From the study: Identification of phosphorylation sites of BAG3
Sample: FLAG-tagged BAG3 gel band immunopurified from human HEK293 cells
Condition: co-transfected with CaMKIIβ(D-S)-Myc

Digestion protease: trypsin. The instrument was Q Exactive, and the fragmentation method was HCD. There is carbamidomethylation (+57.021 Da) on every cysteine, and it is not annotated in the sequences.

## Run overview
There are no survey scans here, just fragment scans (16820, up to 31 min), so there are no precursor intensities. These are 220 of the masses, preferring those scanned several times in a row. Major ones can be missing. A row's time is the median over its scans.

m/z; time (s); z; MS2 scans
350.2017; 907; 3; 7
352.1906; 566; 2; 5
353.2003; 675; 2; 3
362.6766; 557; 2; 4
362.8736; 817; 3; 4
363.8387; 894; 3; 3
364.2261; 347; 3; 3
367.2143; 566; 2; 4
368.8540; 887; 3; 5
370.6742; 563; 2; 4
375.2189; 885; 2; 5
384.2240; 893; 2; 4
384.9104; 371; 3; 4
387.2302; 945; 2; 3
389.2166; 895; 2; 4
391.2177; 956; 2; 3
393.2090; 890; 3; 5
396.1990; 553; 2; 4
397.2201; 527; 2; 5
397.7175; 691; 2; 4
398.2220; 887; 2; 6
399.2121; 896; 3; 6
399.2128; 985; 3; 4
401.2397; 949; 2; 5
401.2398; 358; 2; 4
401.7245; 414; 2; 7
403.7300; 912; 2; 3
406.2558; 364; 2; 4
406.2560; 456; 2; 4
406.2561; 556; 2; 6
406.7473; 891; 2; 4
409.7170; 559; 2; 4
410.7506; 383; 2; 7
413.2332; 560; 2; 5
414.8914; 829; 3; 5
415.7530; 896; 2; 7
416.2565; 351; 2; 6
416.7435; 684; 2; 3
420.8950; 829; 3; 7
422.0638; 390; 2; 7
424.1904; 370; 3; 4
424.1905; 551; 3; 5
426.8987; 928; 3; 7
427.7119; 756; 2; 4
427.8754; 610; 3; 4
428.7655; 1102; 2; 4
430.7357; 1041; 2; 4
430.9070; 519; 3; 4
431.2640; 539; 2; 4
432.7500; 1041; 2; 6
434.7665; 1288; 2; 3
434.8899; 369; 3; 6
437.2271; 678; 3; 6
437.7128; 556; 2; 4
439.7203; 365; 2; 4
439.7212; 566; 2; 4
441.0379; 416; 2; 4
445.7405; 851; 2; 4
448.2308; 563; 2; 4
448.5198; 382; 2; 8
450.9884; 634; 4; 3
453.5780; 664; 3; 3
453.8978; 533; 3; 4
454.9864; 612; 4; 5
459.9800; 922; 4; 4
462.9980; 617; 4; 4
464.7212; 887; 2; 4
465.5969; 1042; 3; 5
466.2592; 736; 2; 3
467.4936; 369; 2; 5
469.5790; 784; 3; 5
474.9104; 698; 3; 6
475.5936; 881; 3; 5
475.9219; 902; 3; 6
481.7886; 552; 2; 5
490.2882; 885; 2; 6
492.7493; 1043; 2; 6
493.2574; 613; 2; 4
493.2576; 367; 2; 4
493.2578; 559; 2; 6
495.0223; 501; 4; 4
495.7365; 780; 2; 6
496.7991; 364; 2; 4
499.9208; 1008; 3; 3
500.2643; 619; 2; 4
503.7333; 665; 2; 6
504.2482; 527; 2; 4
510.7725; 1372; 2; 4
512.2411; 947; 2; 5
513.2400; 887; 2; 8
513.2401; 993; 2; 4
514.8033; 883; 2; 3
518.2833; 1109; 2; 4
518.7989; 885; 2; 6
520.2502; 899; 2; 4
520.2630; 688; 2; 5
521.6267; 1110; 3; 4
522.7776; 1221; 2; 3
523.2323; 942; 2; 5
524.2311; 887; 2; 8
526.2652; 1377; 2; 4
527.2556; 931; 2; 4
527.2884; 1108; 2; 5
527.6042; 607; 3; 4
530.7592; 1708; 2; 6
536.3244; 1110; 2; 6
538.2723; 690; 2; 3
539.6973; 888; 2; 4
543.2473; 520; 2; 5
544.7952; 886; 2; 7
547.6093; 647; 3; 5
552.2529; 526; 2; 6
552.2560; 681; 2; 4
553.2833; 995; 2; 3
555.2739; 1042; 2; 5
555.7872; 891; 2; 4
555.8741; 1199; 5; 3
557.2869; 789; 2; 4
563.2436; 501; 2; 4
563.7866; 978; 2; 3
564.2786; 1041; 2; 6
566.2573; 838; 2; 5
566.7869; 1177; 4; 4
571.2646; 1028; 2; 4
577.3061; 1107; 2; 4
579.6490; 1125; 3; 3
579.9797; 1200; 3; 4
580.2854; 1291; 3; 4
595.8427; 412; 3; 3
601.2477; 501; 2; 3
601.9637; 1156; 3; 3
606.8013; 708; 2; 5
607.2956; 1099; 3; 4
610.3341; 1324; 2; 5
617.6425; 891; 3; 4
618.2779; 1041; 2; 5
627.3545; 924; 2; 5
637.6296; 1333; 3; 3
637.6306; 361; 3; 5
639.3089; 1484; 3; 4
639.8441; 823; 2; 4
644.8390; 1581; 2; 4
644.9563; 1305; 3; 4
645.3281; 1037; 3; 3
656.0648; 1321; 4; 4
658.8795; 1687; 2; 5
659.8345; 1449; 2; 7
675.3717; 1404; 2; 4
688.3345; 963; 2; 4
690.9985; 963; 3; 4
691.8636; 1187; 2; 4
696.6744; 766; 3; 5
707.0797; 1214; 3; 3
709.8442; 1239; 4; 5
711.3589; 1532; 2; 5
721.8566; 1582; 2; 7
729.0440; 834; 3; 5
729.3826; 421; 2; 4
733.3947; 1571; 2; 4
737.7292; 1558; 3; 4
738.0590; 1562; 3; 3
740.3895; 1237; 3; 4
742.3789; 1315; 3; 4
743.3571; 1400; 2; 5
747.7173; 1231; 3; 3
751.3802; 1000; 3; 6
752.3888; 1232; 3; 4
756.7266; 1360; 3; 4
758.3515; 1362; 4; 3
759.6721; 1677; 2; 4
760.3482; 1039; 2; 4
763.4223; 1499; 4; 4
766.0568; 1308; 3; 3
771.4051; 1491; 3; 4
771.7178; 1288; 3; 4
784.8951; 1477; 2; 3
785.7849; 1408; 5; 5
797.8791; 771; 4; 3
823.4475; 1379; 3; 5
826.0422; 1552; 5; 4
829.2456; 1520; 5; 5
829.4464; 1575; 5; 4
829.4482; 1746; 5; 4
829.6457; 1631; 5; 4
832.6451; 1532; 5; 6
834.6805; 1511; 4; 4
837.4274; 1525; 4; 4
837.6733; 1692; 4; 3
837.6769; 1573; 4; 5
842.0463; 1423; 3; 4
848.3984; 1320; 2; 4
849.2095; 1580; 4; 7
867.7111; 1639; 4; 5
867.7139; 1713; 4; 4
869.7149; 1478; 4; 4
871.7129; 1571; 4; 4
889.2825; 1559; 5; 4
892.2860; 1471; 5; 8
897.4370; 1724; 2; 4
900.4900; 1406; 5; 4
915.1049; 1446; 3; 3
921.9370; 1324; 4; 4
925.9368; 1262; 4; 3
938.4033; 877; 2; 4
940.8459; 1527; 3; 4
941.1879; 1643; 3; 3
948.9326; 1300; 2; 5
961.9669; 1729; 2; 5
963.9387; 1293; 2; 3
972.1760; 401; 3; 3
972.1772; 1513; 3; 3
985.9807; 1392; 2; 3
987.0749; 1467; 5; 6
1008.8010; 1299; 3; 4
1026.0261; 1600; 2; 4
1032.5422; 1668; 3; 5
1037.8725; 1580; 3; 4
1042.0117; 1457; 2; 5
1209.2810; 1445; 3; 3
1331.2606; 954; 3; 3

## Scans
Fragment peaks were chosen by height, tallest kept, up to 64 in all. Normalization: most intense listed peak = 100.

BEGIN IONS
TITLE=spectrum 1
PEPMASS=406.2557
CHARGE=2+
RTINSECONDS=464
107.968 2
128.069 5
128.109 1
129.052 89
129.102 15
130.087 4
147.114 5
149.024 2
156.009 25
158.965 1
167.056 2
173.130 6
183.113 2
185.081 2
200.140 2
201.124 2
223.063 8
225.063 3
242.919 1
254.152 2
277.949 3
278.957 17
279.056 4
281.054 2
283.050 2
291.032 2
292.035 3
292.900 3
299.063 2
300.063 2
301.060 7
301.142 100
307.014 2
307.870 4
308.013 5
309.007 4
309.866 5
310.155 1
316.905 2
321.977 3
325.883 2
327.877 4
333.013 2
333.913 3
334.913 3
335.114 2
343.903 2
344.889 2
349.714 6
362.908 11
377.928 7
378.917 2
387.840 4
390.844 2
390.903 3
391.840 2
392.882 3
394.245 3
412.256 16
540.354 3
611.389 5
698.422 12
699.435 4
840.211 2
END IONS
Leading candidate: LSAKPPAK 0.90
Fragment matches:
- y1-H2O, 129.10
- y1-NH3, 130.09
- y1, 147.11
- a2, 173.13
- b2-H2O, 183.11
- y2-H2O, 200.14
- b2, 201.12
- b3-H2O, 254.15
- y7++, 349.71
- y4-H2O, 394.25
- y4, 412.26
- y5, 540.35
- y6, 611.39
- y7, 698.42

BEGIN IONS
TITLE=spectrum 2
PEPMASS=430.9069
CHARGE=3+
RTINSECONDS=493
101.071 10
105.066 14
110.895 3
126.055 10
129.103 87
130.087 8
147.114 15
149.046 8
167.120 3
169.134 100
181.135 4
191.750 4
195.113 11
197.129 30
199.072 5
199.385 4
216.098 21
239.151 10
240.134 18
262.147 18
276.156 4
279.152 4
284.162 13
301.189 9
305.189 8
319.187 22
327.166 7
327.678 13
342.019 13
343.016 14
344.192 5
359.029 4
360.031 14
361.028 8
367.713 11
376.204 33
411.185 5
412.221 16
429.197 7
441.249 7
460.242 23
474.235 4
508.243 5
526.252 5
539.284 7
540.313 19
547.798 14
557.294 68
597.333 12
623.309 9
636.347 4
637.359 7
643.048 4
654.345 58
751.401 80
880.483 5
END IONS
Leading candidate: PVSQKPPPPSEK 0.99
Fragment matches:
- imm Q, 101.07
- y1-H2O, 129.10
- y1-NH3, 130.09
- y1, 147.11
- internal PP-CO, 167.12
- a2, 169.13
- internal PP, 195.11
- b2, 197.13
- internal SQ, 216.10
- b5-NH3++, 262.15
- y2, 276.16
- y5++, 279.15
- b3, 284.16
- b6++, 319.19
- y6++, 327.68
- internal SQK, 344.19
- b7++, 367.71
- y7++, 376.20
- b4, 412.22
- internal SQKP, 441.25
- y4, 460.24
- internal PPPSE, 508.24
- y5-H2O, 539.28
- b5, 540.31
- y10++, 547.80
- y5, 557.29
- y11++, 597.33
- y6-H2O, 636.35
- b6, 637.36
- y6, 654.35
- y7, 751.40

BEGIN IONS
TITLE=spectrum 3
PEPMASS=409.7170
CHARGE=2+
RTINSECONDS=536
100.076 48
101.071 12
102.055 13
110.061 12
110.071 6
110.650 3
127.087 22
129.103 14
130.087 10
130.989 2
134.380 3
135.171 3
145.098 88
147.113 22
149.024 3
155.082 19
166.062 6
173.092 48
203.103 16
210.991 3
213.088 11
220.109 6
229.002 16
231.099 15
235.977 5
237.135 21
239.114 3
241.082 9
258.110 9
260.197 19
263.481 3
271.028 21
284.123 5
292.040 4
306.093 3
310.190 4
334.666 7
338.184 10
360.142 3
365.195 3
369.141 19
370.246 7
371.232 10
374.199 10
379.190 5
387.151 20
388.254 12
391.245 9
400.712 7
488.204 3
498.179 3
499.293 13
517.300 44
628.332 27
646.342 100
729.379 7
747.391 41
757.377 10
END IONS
Leading candidate: ATEEQLK 0.99
Fragment matches:
- imm Q, 101.07
- imm E, 102.06
- y1-H2O, 129.10
- y1-NH3, 130.09
- a2, 145.10
- y1, 147.11
- b2-H2O, 155.08
- b2, 173.09
- internal TE-CO, 203.10
- internal TE-H2O, 213.09
- internal TE, 231.10
- internal EQ, 258.11
- y2, 260.20
- b3-H2O, 284.12
- internal TEE, 360.14
- y6-H2O++, 365.20
- internal EEQ-H2O, 369.14
- y3-H2O, 370.25
- y3-NH3, 371.23
- y6++, 374.20
- internal EEQ, 387.15
- y3, 388.25
- p-H2O++, 400.71
- y4-H2O, 499.29
- y4, 517.30
- y5-H2O, 628.33
- y5, 646.34
- y6-H2O, 729.38
- y6, 747.39

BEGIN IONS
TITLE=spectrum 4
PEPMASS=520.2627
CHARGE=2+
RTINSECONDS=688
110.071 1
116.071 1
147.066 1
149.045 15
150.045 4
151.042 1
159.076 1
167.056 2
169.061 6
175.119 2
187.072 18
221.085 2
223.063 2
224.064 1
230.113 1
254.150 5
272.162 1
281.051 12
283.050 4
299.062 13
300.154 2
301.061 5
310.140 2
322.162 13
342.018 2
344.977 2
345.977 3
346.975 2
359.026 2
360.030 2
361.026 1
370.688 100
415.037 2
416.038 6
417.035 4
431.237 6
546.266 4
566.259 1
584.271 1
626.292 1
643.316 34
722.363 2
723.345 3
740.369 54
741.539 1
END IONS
Leading candidate: EGIPPDQQR 0.99
Fragment matches:
- a2, 159.08
- b2-H2O, 169.06
- y1, 175.12
- b2, 187.07
- a3, 272.16
- b3, 300.15
- internal PPD, 310.14
- y5++, 322.16
- y6++, 370.69
- y3, 431.24
- y4, 546.27
- internal PPDQQ, 566.26
- y5-NH3, 626.29
- y5, 643.32
- y6-H2O, 722.36
- y6-NH3, 723.35
- y6, 740.37

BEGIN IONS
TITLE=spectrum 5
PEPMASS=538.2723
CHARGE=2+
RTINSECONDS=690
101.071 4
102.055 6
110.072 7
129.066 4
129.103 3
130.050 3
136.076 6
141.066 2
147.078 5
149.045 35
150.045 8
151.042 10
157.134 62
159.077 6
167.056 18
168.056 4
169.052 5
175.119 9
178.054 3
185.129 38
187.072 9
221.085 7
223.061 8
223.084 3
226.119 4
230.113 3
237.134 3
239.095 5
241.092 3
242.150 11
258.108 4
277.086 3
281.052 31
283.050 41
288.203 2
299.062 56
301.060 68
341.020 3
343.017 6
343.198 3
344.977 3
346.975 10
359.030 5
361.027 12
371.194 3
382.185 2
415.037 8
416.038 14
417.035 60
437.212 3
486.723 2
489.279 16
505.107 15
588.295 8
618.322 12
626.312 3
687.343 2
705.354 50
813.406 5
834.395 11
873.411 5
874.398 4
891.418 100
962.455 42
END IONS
Leading candidate: LAGESESNLR 0.99
Fragment matches:
- internal AG-CO, 101.07
- imm E, 102.06
- internal AG, 129.07
- a2, 157.13
- internal GE-CO, 159.08
- y1, 175.12
- b2, 185.13
- internal GE, 187.07
- b3, 242.15
- internal AGE, 258.11
- y2, 288.20
- a4, 343.20
- b4, 371.19
- y8-H2O++, 437.21
- y4, 489.28
- y5, 618.32
- y6-H2O, 687.34
- y6, 705.35
- y7, 834.40
- y8-H2O, 873.41
- y8-NH3, 874.40
- y8, 891.42
- y9, 962.46

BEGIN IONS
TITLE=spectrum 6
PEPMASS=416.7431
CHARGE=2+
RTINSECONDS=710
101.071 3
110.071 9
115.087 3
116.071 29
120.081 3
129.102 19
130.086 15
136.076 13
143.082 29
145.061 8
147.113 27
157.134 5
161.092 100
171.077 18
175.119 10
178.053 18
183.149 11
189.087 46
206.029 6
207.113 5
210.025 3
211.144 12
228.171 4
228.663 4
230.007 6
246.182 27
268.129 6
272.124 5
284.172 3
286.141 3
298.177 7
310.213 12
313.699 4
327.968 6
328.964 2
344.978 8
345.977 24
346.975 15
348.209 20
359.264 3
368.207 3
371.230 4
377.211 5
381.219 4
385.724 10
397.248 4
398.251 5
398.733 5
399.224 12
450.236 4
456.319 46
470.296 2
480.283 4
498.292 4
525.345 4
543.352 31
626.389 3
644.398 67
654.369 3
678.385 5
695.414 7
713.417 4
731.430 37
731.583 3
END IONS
Leading candidate: TSTSPIVK 0.99
Fragment matches:
- y1-H2O, 129.10
- y1-NH3, 130.09
- y1, 147.11
- a2, 161.09
- b2-H2O, 171.08
- internal PI-CO, 183.15
- b2, 189.09
- internal PI, 211.14
- y2-H2O, 228.17
- y4++, 228.66
- y2, 246.18
- internal TSP-H2O, 268.13
- b3-H2O, 272.12
- internal TSP, 286.14
- internal SPI, 298.18
- internal PIV, 310.21
- y6-H2O++, 313.70
- y3, 359.26
- internal SPIV, 397.25
- internal TSPI, 399.22
- y4, 456.32
- y5-H2O, 525.35
- y5, 543.35
- y6-H2O, 626.39
- y6, 644.40
- y7-H2O, 713.42
- y7, 731.43

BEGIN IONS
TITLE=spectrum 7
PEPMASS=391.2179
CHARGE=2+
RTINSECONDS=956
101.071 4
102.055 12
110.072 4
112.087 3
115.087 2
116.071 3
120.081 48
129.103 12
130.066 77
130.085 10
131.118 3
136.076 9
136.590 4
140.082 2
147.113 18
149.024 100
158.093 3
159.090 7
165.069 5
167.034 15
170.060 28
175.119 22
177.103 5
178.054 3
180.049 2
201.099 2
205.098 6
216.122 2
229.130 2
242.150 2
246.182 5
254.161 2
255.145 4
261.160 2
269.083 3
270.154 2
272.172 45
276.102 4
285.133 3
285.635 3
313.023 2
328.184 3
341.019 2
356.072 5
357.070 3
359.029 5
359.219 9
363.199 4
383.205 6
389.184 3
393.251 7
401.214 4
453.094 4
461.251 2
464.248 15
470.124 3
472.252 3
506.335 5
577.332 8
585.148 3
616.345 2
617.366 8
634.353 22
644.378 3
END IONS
Leading candidate: FGLTTSR 0.90
Fragment matches:
- imm R-NH3, 112.09
- imm F, 120.08
- y1-NH3, 158.09
- y1, 175.12
- a2, 177.10
- b2, 205.10
- y3, 363.20
- y4, 464.25
- y5, 577.33
- y6-H2O, 616.35
- y6, 634.35

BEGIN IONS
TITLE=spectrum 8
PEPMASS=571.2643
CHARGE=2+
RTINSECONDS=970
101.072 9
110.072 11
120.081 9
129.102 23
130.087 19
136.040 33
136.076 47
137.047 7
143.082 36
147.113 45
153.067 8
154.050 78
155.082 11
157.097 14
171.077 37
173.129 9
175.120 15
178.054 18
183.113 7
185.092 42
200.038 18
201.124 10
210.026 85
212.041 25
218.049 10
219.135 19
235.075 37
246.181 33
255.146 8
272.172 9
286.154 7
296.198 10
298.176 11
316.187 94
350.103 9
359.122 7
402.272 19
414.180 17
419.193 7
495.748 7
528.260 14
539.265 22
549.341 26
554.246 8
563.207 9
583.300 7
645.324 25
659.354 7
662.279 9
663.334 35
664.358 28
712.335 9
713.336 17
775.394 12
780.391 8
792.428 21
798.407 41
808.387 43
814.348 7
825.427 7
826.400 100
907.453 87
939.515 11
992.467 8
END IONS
Leading candidate: SM(+15.99)DQDFGVVK 0.99
Fragment matches:
- imm Q, 101.07
- imm F, 120.08
- y1-H2O, 129.10
- y1-NH3, 130.09
- y1, 147.11
- b2-CH4SO, 171.08
- b2, 235.08
- y2, 246.18
- b3, 350.10
- internal DQD, 359.12
- y4, 402.27
- internal DFGV, 419.19
- p-CH4SO++, 539.27
- y5, 549.34
- y7-NH3, 775.39
- y7, 792.43
- y8, 907.45

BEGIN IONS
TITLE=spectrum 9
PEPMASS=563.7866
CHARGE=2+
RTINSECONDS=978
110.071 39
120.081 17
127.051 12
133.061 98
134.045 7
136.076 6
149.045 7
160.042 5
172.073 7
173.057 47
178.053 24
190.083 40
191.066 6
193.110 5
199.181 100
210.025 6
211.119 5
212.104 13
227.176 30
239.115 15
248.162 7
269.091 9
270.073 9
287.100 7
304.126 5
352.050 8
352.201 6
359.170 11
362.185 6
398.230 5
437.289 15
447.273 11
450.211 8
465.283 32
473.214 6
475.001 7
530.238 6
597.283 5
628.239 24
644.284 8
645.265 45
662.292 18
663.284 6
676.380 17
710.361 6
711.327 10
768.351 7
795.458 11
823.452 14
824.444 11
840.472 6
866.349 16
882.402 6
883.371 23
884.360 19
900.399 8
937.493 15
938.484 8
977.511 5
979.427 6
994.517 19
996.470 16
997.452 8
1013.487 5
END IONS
Leading candidate: IITHPNFNGN 0.99
Fragment matches:
- imm H, 110.07
- imm F, 120.08
- y1, 133.06
- y2-H2O, 172.07
- y2-NH3, 173.06
- y2, 190.08
- a2, 199.18
- internal TH-CO, 211.12
- internal PN, 212.10
- b2, 227.18
- internal TH, 239.12
- y3-NH3, 287.10
- y3, 304.13
- internal ITH, 352.20
- internal PNF, 359.17
- a4, 437.29
- b4-H2O, 447.27
- internal THPN, 450.21
- b4, 465.28
- internal PNFN, 473.21
- internal PNFNG, 530.24
- y6-NH3, 645.27
- y6, 662.29
- b6, 676.38
- a7, 795.46
- b7, 823.45
- y8-NH3, 883.37
- y8, 900.40
- b8, 937.49
- b9, 994.52
- y9, 1013.49

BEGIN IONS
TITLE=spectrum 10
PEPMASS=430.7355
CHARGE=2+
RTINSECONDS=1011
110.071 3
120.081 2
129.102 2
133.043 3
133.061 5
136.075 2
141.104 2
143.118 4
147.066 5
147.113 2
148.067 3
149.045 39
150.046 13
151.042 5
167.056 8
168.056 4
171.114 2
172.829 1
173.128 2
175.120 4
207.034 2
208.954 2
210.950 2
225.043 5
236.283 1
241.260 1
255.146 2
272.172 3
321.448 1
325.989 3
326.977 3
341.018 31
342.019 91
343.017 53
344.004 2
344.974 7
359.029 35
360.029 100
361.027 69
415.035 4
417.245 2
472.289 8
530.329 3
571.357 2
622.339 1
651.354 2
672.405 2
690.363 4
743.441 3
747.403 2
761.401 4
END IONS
Leading candidate: VACLLER 0.75
Fragment matches:
- imm C(cam), 133.04
- a2, 143.12
- b2, 171.11
- y1, 175.12
- y3, 417.25
- y4, 530.33
- y5, 690.36
- y6, 761.40

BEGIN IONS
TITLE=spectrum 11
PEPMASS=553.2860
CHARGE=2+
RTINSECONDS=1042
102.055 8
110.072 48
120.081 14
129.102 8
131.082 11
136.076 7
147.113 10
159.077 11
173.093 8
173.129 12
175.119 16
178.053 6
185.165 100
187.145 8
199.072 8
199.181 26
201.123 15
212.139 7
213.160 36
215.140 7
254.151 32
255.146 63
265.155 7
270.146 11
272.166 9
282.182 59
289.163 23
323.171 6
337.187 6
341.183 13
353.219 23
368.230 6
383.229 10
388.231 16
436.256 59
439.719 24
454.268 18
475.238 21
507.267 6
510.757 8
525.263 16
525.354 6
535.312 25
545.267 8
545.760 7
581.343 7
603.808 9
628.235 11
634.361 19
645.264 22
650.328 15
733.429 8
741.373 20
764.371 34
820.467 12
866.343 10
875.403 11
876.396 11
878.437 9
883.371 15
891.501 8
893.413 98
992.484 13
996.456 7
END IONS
Leading candidate: LVENDFVGGR 0.99
Fragment matches:
- imm E, 102.06
- imm F, 120.08
- y1, 175.12
- a2, 185.17
- b2, 213.16
- y3, 289.16
- y4, 388.23
- y6, 650.33
- y7, 764.37
- y8-H2O, 875.40
- y8, 893.41
- y9, 992.48

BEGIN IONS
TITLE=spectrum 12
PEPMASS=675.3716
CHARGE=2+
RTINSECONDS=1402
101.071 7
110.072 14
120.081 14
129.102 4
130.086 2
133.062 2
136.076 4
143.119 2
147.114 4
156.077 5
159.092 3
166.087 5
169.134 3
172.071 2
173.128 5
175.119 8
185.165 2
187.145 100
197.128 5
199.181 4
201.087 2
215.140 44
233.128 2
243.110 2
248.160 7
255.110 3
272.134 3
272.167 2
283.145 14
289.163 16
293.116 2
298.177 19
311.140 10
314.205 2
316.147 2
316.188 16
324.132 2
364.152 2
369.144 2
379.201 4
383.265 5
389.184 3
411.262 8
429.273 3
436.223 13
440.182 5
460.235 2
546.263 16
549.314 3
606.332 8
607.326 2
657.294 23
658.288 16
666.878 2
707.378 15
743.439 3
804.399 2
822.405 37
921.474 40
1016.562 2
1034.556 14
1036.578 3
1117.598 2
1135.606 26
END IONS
Leading candidate: TLTIVDTGIGMTK 0.50; TLTLVDTGIGMTK 0.50
Mass alone cannot separate the I and L versions.
Fragment matches for the leading candidate:
- y1-H2O, 129.10
- y1-NH3, 130.09
- y1, 147.11
- a2, 187.15
- b2-H2O, 197.13
- b2, 215.14
- y2, 248.16
- b3-H2O, 298.18
- b3, 316.19
- y3, 379.20
- b4-H2O, 411.26
- b4, 429.27
- y4, 436.22
- y5, 549.31
- y6, 606.33
- y7, 707.38
- y8-H2O, 804.40
- y8, 822.41
- y9, 921.47
- y10, 1034.56
- y11-H2O, 1117.60
- y11, 1135.61

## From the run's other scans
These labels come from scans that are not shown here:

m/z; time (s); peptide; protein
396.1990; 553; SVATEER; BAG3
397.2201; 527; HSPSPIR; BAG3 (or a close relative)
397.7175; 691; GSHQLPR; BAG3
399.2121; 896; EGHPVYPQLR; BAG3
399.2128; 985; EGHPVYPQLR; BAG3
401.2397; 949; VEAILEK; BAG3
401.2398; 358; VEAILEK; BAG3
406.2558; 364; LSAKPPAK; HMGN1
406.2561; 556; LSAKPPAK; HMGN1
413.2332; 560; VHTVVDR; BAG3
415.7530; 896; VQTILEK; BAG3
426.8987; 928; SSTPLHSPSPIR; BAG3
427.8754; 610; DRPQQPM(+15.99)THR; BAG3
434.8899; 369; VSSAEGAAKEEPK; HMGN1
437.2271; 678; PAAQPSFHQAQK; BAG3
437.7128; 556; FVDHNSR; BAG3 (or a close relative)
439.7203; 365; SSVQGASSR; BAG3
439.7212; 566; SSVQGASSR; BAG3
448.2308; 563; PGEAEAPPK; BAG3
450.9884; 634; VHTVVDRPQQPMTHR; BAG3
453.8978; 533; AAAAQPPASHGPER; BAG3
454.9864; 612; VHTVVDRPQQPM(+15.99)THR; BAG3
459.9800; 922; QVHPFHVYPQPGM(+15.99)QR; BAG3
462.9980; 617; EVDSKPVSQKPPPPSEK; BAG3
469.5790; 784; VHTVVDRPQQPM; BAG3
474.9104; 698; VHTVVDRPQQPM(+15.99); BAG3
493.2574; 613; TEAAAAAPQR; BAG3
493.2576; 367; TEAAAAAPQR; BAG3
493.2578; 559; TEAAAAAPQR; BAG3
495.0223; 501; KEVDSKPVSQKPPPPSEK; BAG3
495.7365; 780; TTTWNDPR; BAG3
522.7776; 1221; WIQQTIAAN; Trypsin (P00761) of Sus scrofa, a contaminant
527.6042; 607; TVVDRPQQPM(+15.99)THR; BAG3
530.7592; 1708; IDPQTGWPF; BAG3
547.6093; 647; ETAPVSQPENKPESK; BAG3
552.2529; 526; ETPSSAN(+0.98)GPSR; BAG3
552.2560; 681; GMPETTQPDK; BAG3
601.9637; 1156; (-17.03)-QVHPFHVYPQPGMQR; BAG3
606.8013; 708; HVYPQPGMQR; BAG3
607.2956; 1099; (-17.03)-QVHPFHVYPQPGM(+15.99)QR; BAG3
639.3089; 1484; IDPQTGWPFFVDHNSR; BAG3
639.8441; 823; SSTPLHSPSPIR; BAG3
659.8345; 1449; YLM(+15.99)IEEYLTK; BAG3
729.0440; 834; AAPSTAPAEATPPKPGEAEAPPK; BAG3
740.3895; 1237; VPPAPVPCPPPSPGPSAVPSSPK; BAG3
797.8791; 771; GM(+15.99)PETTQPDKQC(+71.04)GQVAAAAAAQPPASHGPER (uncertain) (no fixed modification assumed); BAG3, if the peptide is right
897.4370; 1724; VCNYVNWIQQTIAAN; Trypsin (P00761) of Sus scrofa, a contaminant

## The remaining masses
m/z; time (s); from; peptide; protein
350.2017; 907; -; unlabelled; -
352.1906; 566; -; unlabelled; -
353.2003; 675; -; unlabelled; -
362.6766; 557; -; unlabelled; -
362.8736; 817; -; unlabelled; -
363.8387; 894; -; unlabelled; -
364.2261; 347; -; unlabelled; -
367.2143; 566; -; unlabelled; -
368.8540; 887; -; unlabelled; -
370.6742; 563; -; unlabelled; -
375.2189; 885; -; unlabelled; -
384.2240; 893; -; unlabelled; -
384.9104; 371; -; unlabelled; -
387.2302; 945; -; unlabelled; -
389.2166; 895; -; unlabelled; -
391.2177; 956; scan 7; FGLTTSR; MCM5
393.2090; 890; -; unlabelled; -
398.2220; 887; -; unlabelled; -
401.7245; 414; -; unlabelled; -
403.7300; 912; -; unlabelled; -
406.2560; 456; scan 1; LSAKPPAK; HMGN1
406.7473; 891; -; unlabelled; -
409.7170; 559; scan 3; ATEEQLK; ALB of Bos taurus (or a close relative), a contaminant
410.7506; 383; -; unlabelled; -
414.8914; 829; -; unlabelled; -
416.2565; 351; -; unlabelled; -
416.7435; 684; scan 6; TSTSPIVK; -
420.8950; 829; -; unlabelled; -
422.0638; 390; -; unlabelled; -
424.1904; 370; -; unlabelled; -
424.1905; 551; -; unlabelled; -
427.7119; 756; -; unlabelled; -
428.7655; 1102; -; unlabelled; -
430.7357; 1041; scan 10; VACLLER (uncertain); BRAT1, if the peptide is right
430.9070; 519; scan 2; PVSQKPPPPSEK; BAG3
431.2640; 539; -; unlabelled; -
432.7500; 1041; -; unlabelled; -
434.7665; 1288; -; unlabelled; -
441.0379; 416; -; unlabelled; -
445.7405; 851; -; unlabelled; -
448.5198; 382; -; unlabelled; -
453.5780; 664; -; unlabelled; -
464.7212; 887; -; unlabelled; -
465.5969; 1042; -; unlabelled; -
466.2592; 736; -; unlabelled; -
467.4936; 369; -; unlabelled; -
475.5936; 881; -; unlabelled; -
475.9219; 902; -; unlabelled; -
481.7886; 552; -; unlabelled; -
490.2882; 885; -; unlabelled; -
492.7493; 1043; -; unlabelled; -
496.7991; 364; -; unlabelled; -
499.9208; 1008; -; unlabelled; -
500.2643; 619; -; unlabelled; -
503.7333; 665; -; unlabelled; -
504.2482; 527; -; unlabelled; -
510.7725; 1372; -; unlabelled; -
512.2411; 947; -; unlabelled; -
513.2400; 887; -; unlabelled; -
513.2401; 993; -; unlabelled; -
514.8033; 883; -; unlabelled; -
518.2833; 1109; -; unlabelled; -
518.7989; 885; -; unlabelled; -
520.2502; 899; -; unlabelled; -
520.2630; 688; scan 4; EGIPPDQQR; UBA52 (or a close relative)
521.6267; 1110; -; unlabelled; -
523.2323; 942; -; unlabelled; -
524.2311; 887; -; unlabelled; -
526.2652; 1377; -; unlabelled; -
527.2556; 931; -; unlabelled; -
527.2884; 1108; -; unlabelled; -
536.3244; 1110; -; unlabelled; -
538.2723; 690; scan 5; LAGESESNLR; VCP
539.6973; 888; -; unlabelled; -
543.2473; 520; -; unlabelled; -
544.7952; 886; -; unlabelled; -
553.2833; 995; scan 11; LVENDFVGGR; PKP2
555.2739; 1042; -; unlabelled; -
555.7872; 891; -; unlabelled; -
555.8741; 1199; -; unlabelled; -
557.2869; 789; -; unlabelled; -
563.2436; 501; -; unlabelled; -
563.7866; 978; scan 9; IITHPNFNGN; Trypsin (P00761) of Sus scrofa, a contaminant
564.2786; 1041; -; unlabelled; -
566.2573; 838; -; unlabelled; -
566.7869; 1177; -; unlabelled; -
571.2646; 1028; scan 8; SM(+15.99)DQDFGVVK; DVL2 (or a close relative)
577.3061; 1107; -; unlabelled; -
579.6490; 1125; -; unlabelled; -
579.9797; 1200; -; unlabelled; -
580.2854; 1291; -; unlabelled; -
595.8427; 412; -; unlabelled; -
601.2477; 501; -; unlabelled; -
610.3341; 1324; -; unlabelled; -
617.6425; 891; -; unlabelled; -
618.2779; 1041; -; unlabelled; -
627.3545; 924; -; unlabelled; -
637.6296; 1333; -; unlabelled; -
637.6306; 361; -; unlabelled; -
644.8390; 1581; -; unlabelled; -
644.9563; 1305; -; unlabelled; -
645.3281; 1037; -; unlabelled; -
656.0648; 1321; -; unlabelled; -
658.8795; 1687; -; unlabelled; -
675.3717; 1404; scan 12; TLTIVDTGIGMTK (I or L uncertain); HSP90AA1 (or a close relative)
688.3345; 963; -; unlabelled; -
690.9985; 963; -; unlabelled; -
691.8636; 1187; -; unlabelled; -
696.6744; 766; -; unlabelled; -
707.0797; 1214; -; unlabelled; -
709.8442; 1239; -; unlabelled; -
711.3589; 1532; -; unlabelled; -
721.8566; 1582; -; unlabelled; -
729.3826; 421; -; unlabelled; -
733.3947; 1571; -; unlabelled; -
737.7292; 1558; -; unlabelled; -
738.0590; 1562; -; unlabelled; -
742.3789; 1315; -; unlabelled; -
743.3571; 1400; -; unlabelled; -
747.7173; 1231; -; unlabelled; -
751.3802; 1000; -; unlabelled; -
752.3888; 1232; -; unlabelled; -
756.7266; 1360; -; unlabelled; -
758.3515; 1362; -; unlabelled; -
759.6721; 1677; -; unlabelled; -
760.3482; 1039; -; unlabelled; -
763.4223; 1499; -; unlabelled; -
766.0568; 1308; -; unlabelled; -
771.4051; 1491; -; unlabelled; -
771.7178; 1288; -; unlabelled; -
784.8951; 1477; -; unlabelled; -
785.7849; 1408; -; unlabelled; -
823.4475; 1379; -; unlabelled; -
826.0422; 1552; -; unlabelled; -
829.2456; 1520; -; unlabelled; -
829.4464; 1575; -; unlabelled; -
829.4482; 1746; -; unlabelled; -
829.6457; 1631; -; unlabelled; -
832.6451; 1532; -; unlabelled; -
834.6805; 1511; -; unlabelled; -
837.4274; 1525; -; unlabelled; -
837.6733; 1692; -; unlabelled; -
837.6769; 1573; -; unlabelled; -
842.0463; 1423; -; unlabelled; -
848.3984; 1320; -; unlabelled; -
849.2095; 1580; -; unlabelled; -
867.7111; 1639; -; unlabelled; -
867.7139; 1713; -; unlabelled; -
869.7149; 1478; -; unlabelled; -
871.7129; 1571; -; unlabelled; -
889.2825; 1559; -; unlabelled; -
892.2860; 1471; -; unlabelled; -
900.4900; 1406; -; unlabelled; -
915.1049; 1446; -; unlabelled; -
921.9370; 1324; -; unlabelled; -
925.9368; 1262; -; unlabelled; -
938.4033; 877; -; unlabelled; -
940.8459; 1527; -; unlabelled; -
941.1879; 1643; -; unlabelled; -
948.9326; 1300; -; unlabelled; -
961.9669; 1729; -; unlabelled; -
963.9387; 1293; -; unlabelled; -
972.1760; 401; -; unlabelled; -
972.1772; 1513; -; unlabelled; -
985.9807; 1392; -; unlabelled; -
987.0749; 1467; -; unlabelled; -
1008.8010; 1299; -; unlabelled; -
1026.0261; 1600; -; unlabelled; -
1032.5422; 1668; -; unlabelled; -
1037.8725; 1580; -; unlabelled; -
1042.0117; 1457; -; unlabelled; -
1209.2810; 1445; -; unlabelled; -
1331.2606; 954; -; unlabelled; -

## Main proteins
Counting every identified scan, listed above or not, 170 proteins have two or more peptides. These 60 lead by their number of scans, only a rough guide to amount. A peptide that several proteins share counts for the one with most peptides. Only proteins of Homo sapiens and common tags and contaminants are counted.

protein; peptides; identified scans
BAG family molecular chaperone regulator 3 (BAG3, O95817); 245; 753
Trypsin (P00761, Sus scrofa), a common contaminant; 45; 189
Keratin, type II cytoskeletal 1 (KRT1, P04264), a common contaminant; 45; 67
Albumin (ALB, P02769, Bos taurus), a common contaminant; 49; 59
ATP-dependent RNA helicase DDX1 (DDX1, Q92499); 43; 59
Keratin, type I cytoskeletal 10 (KRT10, P13645), a common contaminant; 35; 42
Heat shock protein HSP 90-alpha (HSP90AA1, P07900); 31; 38
Keratin, type I cytoskeletal 9 (KRT9, P35527), a common contaminant; 31; 38
DNA replication licensing factor MCM7 (MCM7, P33993); 28; 33
Probable ATP-dependent RNA helicase DDX17 (DDX17, Q92841); 29; 32
Heat shock 70 kDa protein 1A (HSPA1A, P0DMV8); 25; 30
Segment polarity protein dishevelled homolog DVL-2 (DVL2, O14641); 21; 30
Keratin, type II cytoskeletal 2 epidermal (KRT2, P35908), a common contaminant; 27; 28
ATP-dependent RNA helicase DHX15 (DHX15, O43143); 22; 26
Heat shock cognate 71 kDa protein (HSPA8, P11142); 21; 26
FMR1-interacting protein NUFIP2 (NUFIP2, Q7Z417); 17; 25
26S proteasome non-ATPase regulatory subunit 2 (PSMD2, Q13200); 21; 23
Telomere length regulation protein TEL2 homolog (TELO2, Q9Y4R8); 22; 22
Transitional endoplasmic reticulum ATPase (VCP, P55072); 21; 22
Nucleolar RNA helicase 2 (DDX21, Q9NR30); 21; 21
Melanoma-associated antigen D2 (MAGED2, Q9UNF1); 21; 21
Endoplasmic reticulum chaperone BiP (HSPA5, P11021); 19; 21
Src substrate cortactin (CTTN, Q14247); 18; 21
Threonine--tRNA ligase 1, cytoplasmic (TARS1, P26639); 19; 20
Importin subunit beta-1 (KPNB1, Q14974); 18; 20
Plakophilin-2 (PKP2, Q99959); 19; 19
Heterogeneous nuclear ribonucleoprotein U-like protein 1 (HNRNPUL1, Q9BUJ2); 17; 19
Ubiquitin-ribosomal protein eL40 fusion protein (UBA52, P62987) (or a close relative); 7; 19
Double-strand break repair protein MRE11 (MRE11, P49959); 17; 18
Polyadenylate-binding protein 1 (PABPC1, P11940); 16; 18
Non-histone chromosomal protein HMG-14 (HMGN1, P05114); 3; 18
ATP-dependent RNA helicase DDX3X (DDX3X, O00571); 16; 17
RNA-binding protein FXR2 (FXR2, P51116); 15; 17
Far upstream element-binding protein 2 (KHSRP, Q92945); 15; 17
Cold shock domain-containing protein E1 (CSDE1, O75534); 16; 16
Serine/threonine-protein kinase TBK1 (TBK1, Q9UHD2); 16; 16
Heat shock protein HSP 90-beta (HSP90AB1, P08238); 15; 16
Interleukin enhancer-binding factor 3 (ILF3, Q12906); 15; 16
DNA replication licensing factor MCM5 (MCM5, P33992); 15; 16
Keratin, type II cytoskeletal 5 (KRT5, P13647), a common contaminant; 15; 15
Heterogeneous nuclear ribonucleoprotein R (HNRNPR, O43390); 14; 15
Angiomotin-like protein 1 (AMOTL1, Q8IY63); 14; 15
RNA-binding protein EWS (EWSR1, Q01844); 9; 15
Melanoma-associated antigen D1 (MAGED1, Q9Y5V3); 13; 13
Ribonucleoside-diphosphate reductase large subunit (RRM1, P23921); 12; 13
Keratin, type I cytoskeletal 14 (KRT14, P02533), a common contaminant; 12; 12
Calcium/calmodulin-dependent protein kinase type II subunit beta (CAMK2B, Q13554); 11; 12
FACT complex subunit SSRP1 (SSRP1, Q08945); 11; 12
Integrator complex assembly factor BRAT1 (BRAT1, Q6PJG6); 11; 11
Clathrin interactor 1 (CLINT1, Q14677); 9; 11
Protein PALS1 (PALS1, Q8N3R9); 10; 10
Glutamine--fructose-6-phosphate aminotransferase [isomerizing] 1 (GFPT1, Q06210); 10; 10
Protein transport protein Sec23B (SEC23B, Q15437); 10; 10
Cleavage and polyadenylation specificity factor subunit 3 (CPSF3, Q9UKF6); 10; 10
Vacuolar protein sorting-associated protein 51 homolog (VPS51, Q9UID3); 10; 10
Cullin-1 (CUL1, Q13616); 9; 9
Spartin (SPART, Q8N0X7); 9; 9
Ribosomal biogenesis protein LAS1L (LAS1L, Q9Y4W2); 9; 9
Polyadenylate-binding protein 4 (PABPC4, Q13310); 8; 9
A-kinase anchor protein 8 (AKAP8, O43823); 8; 9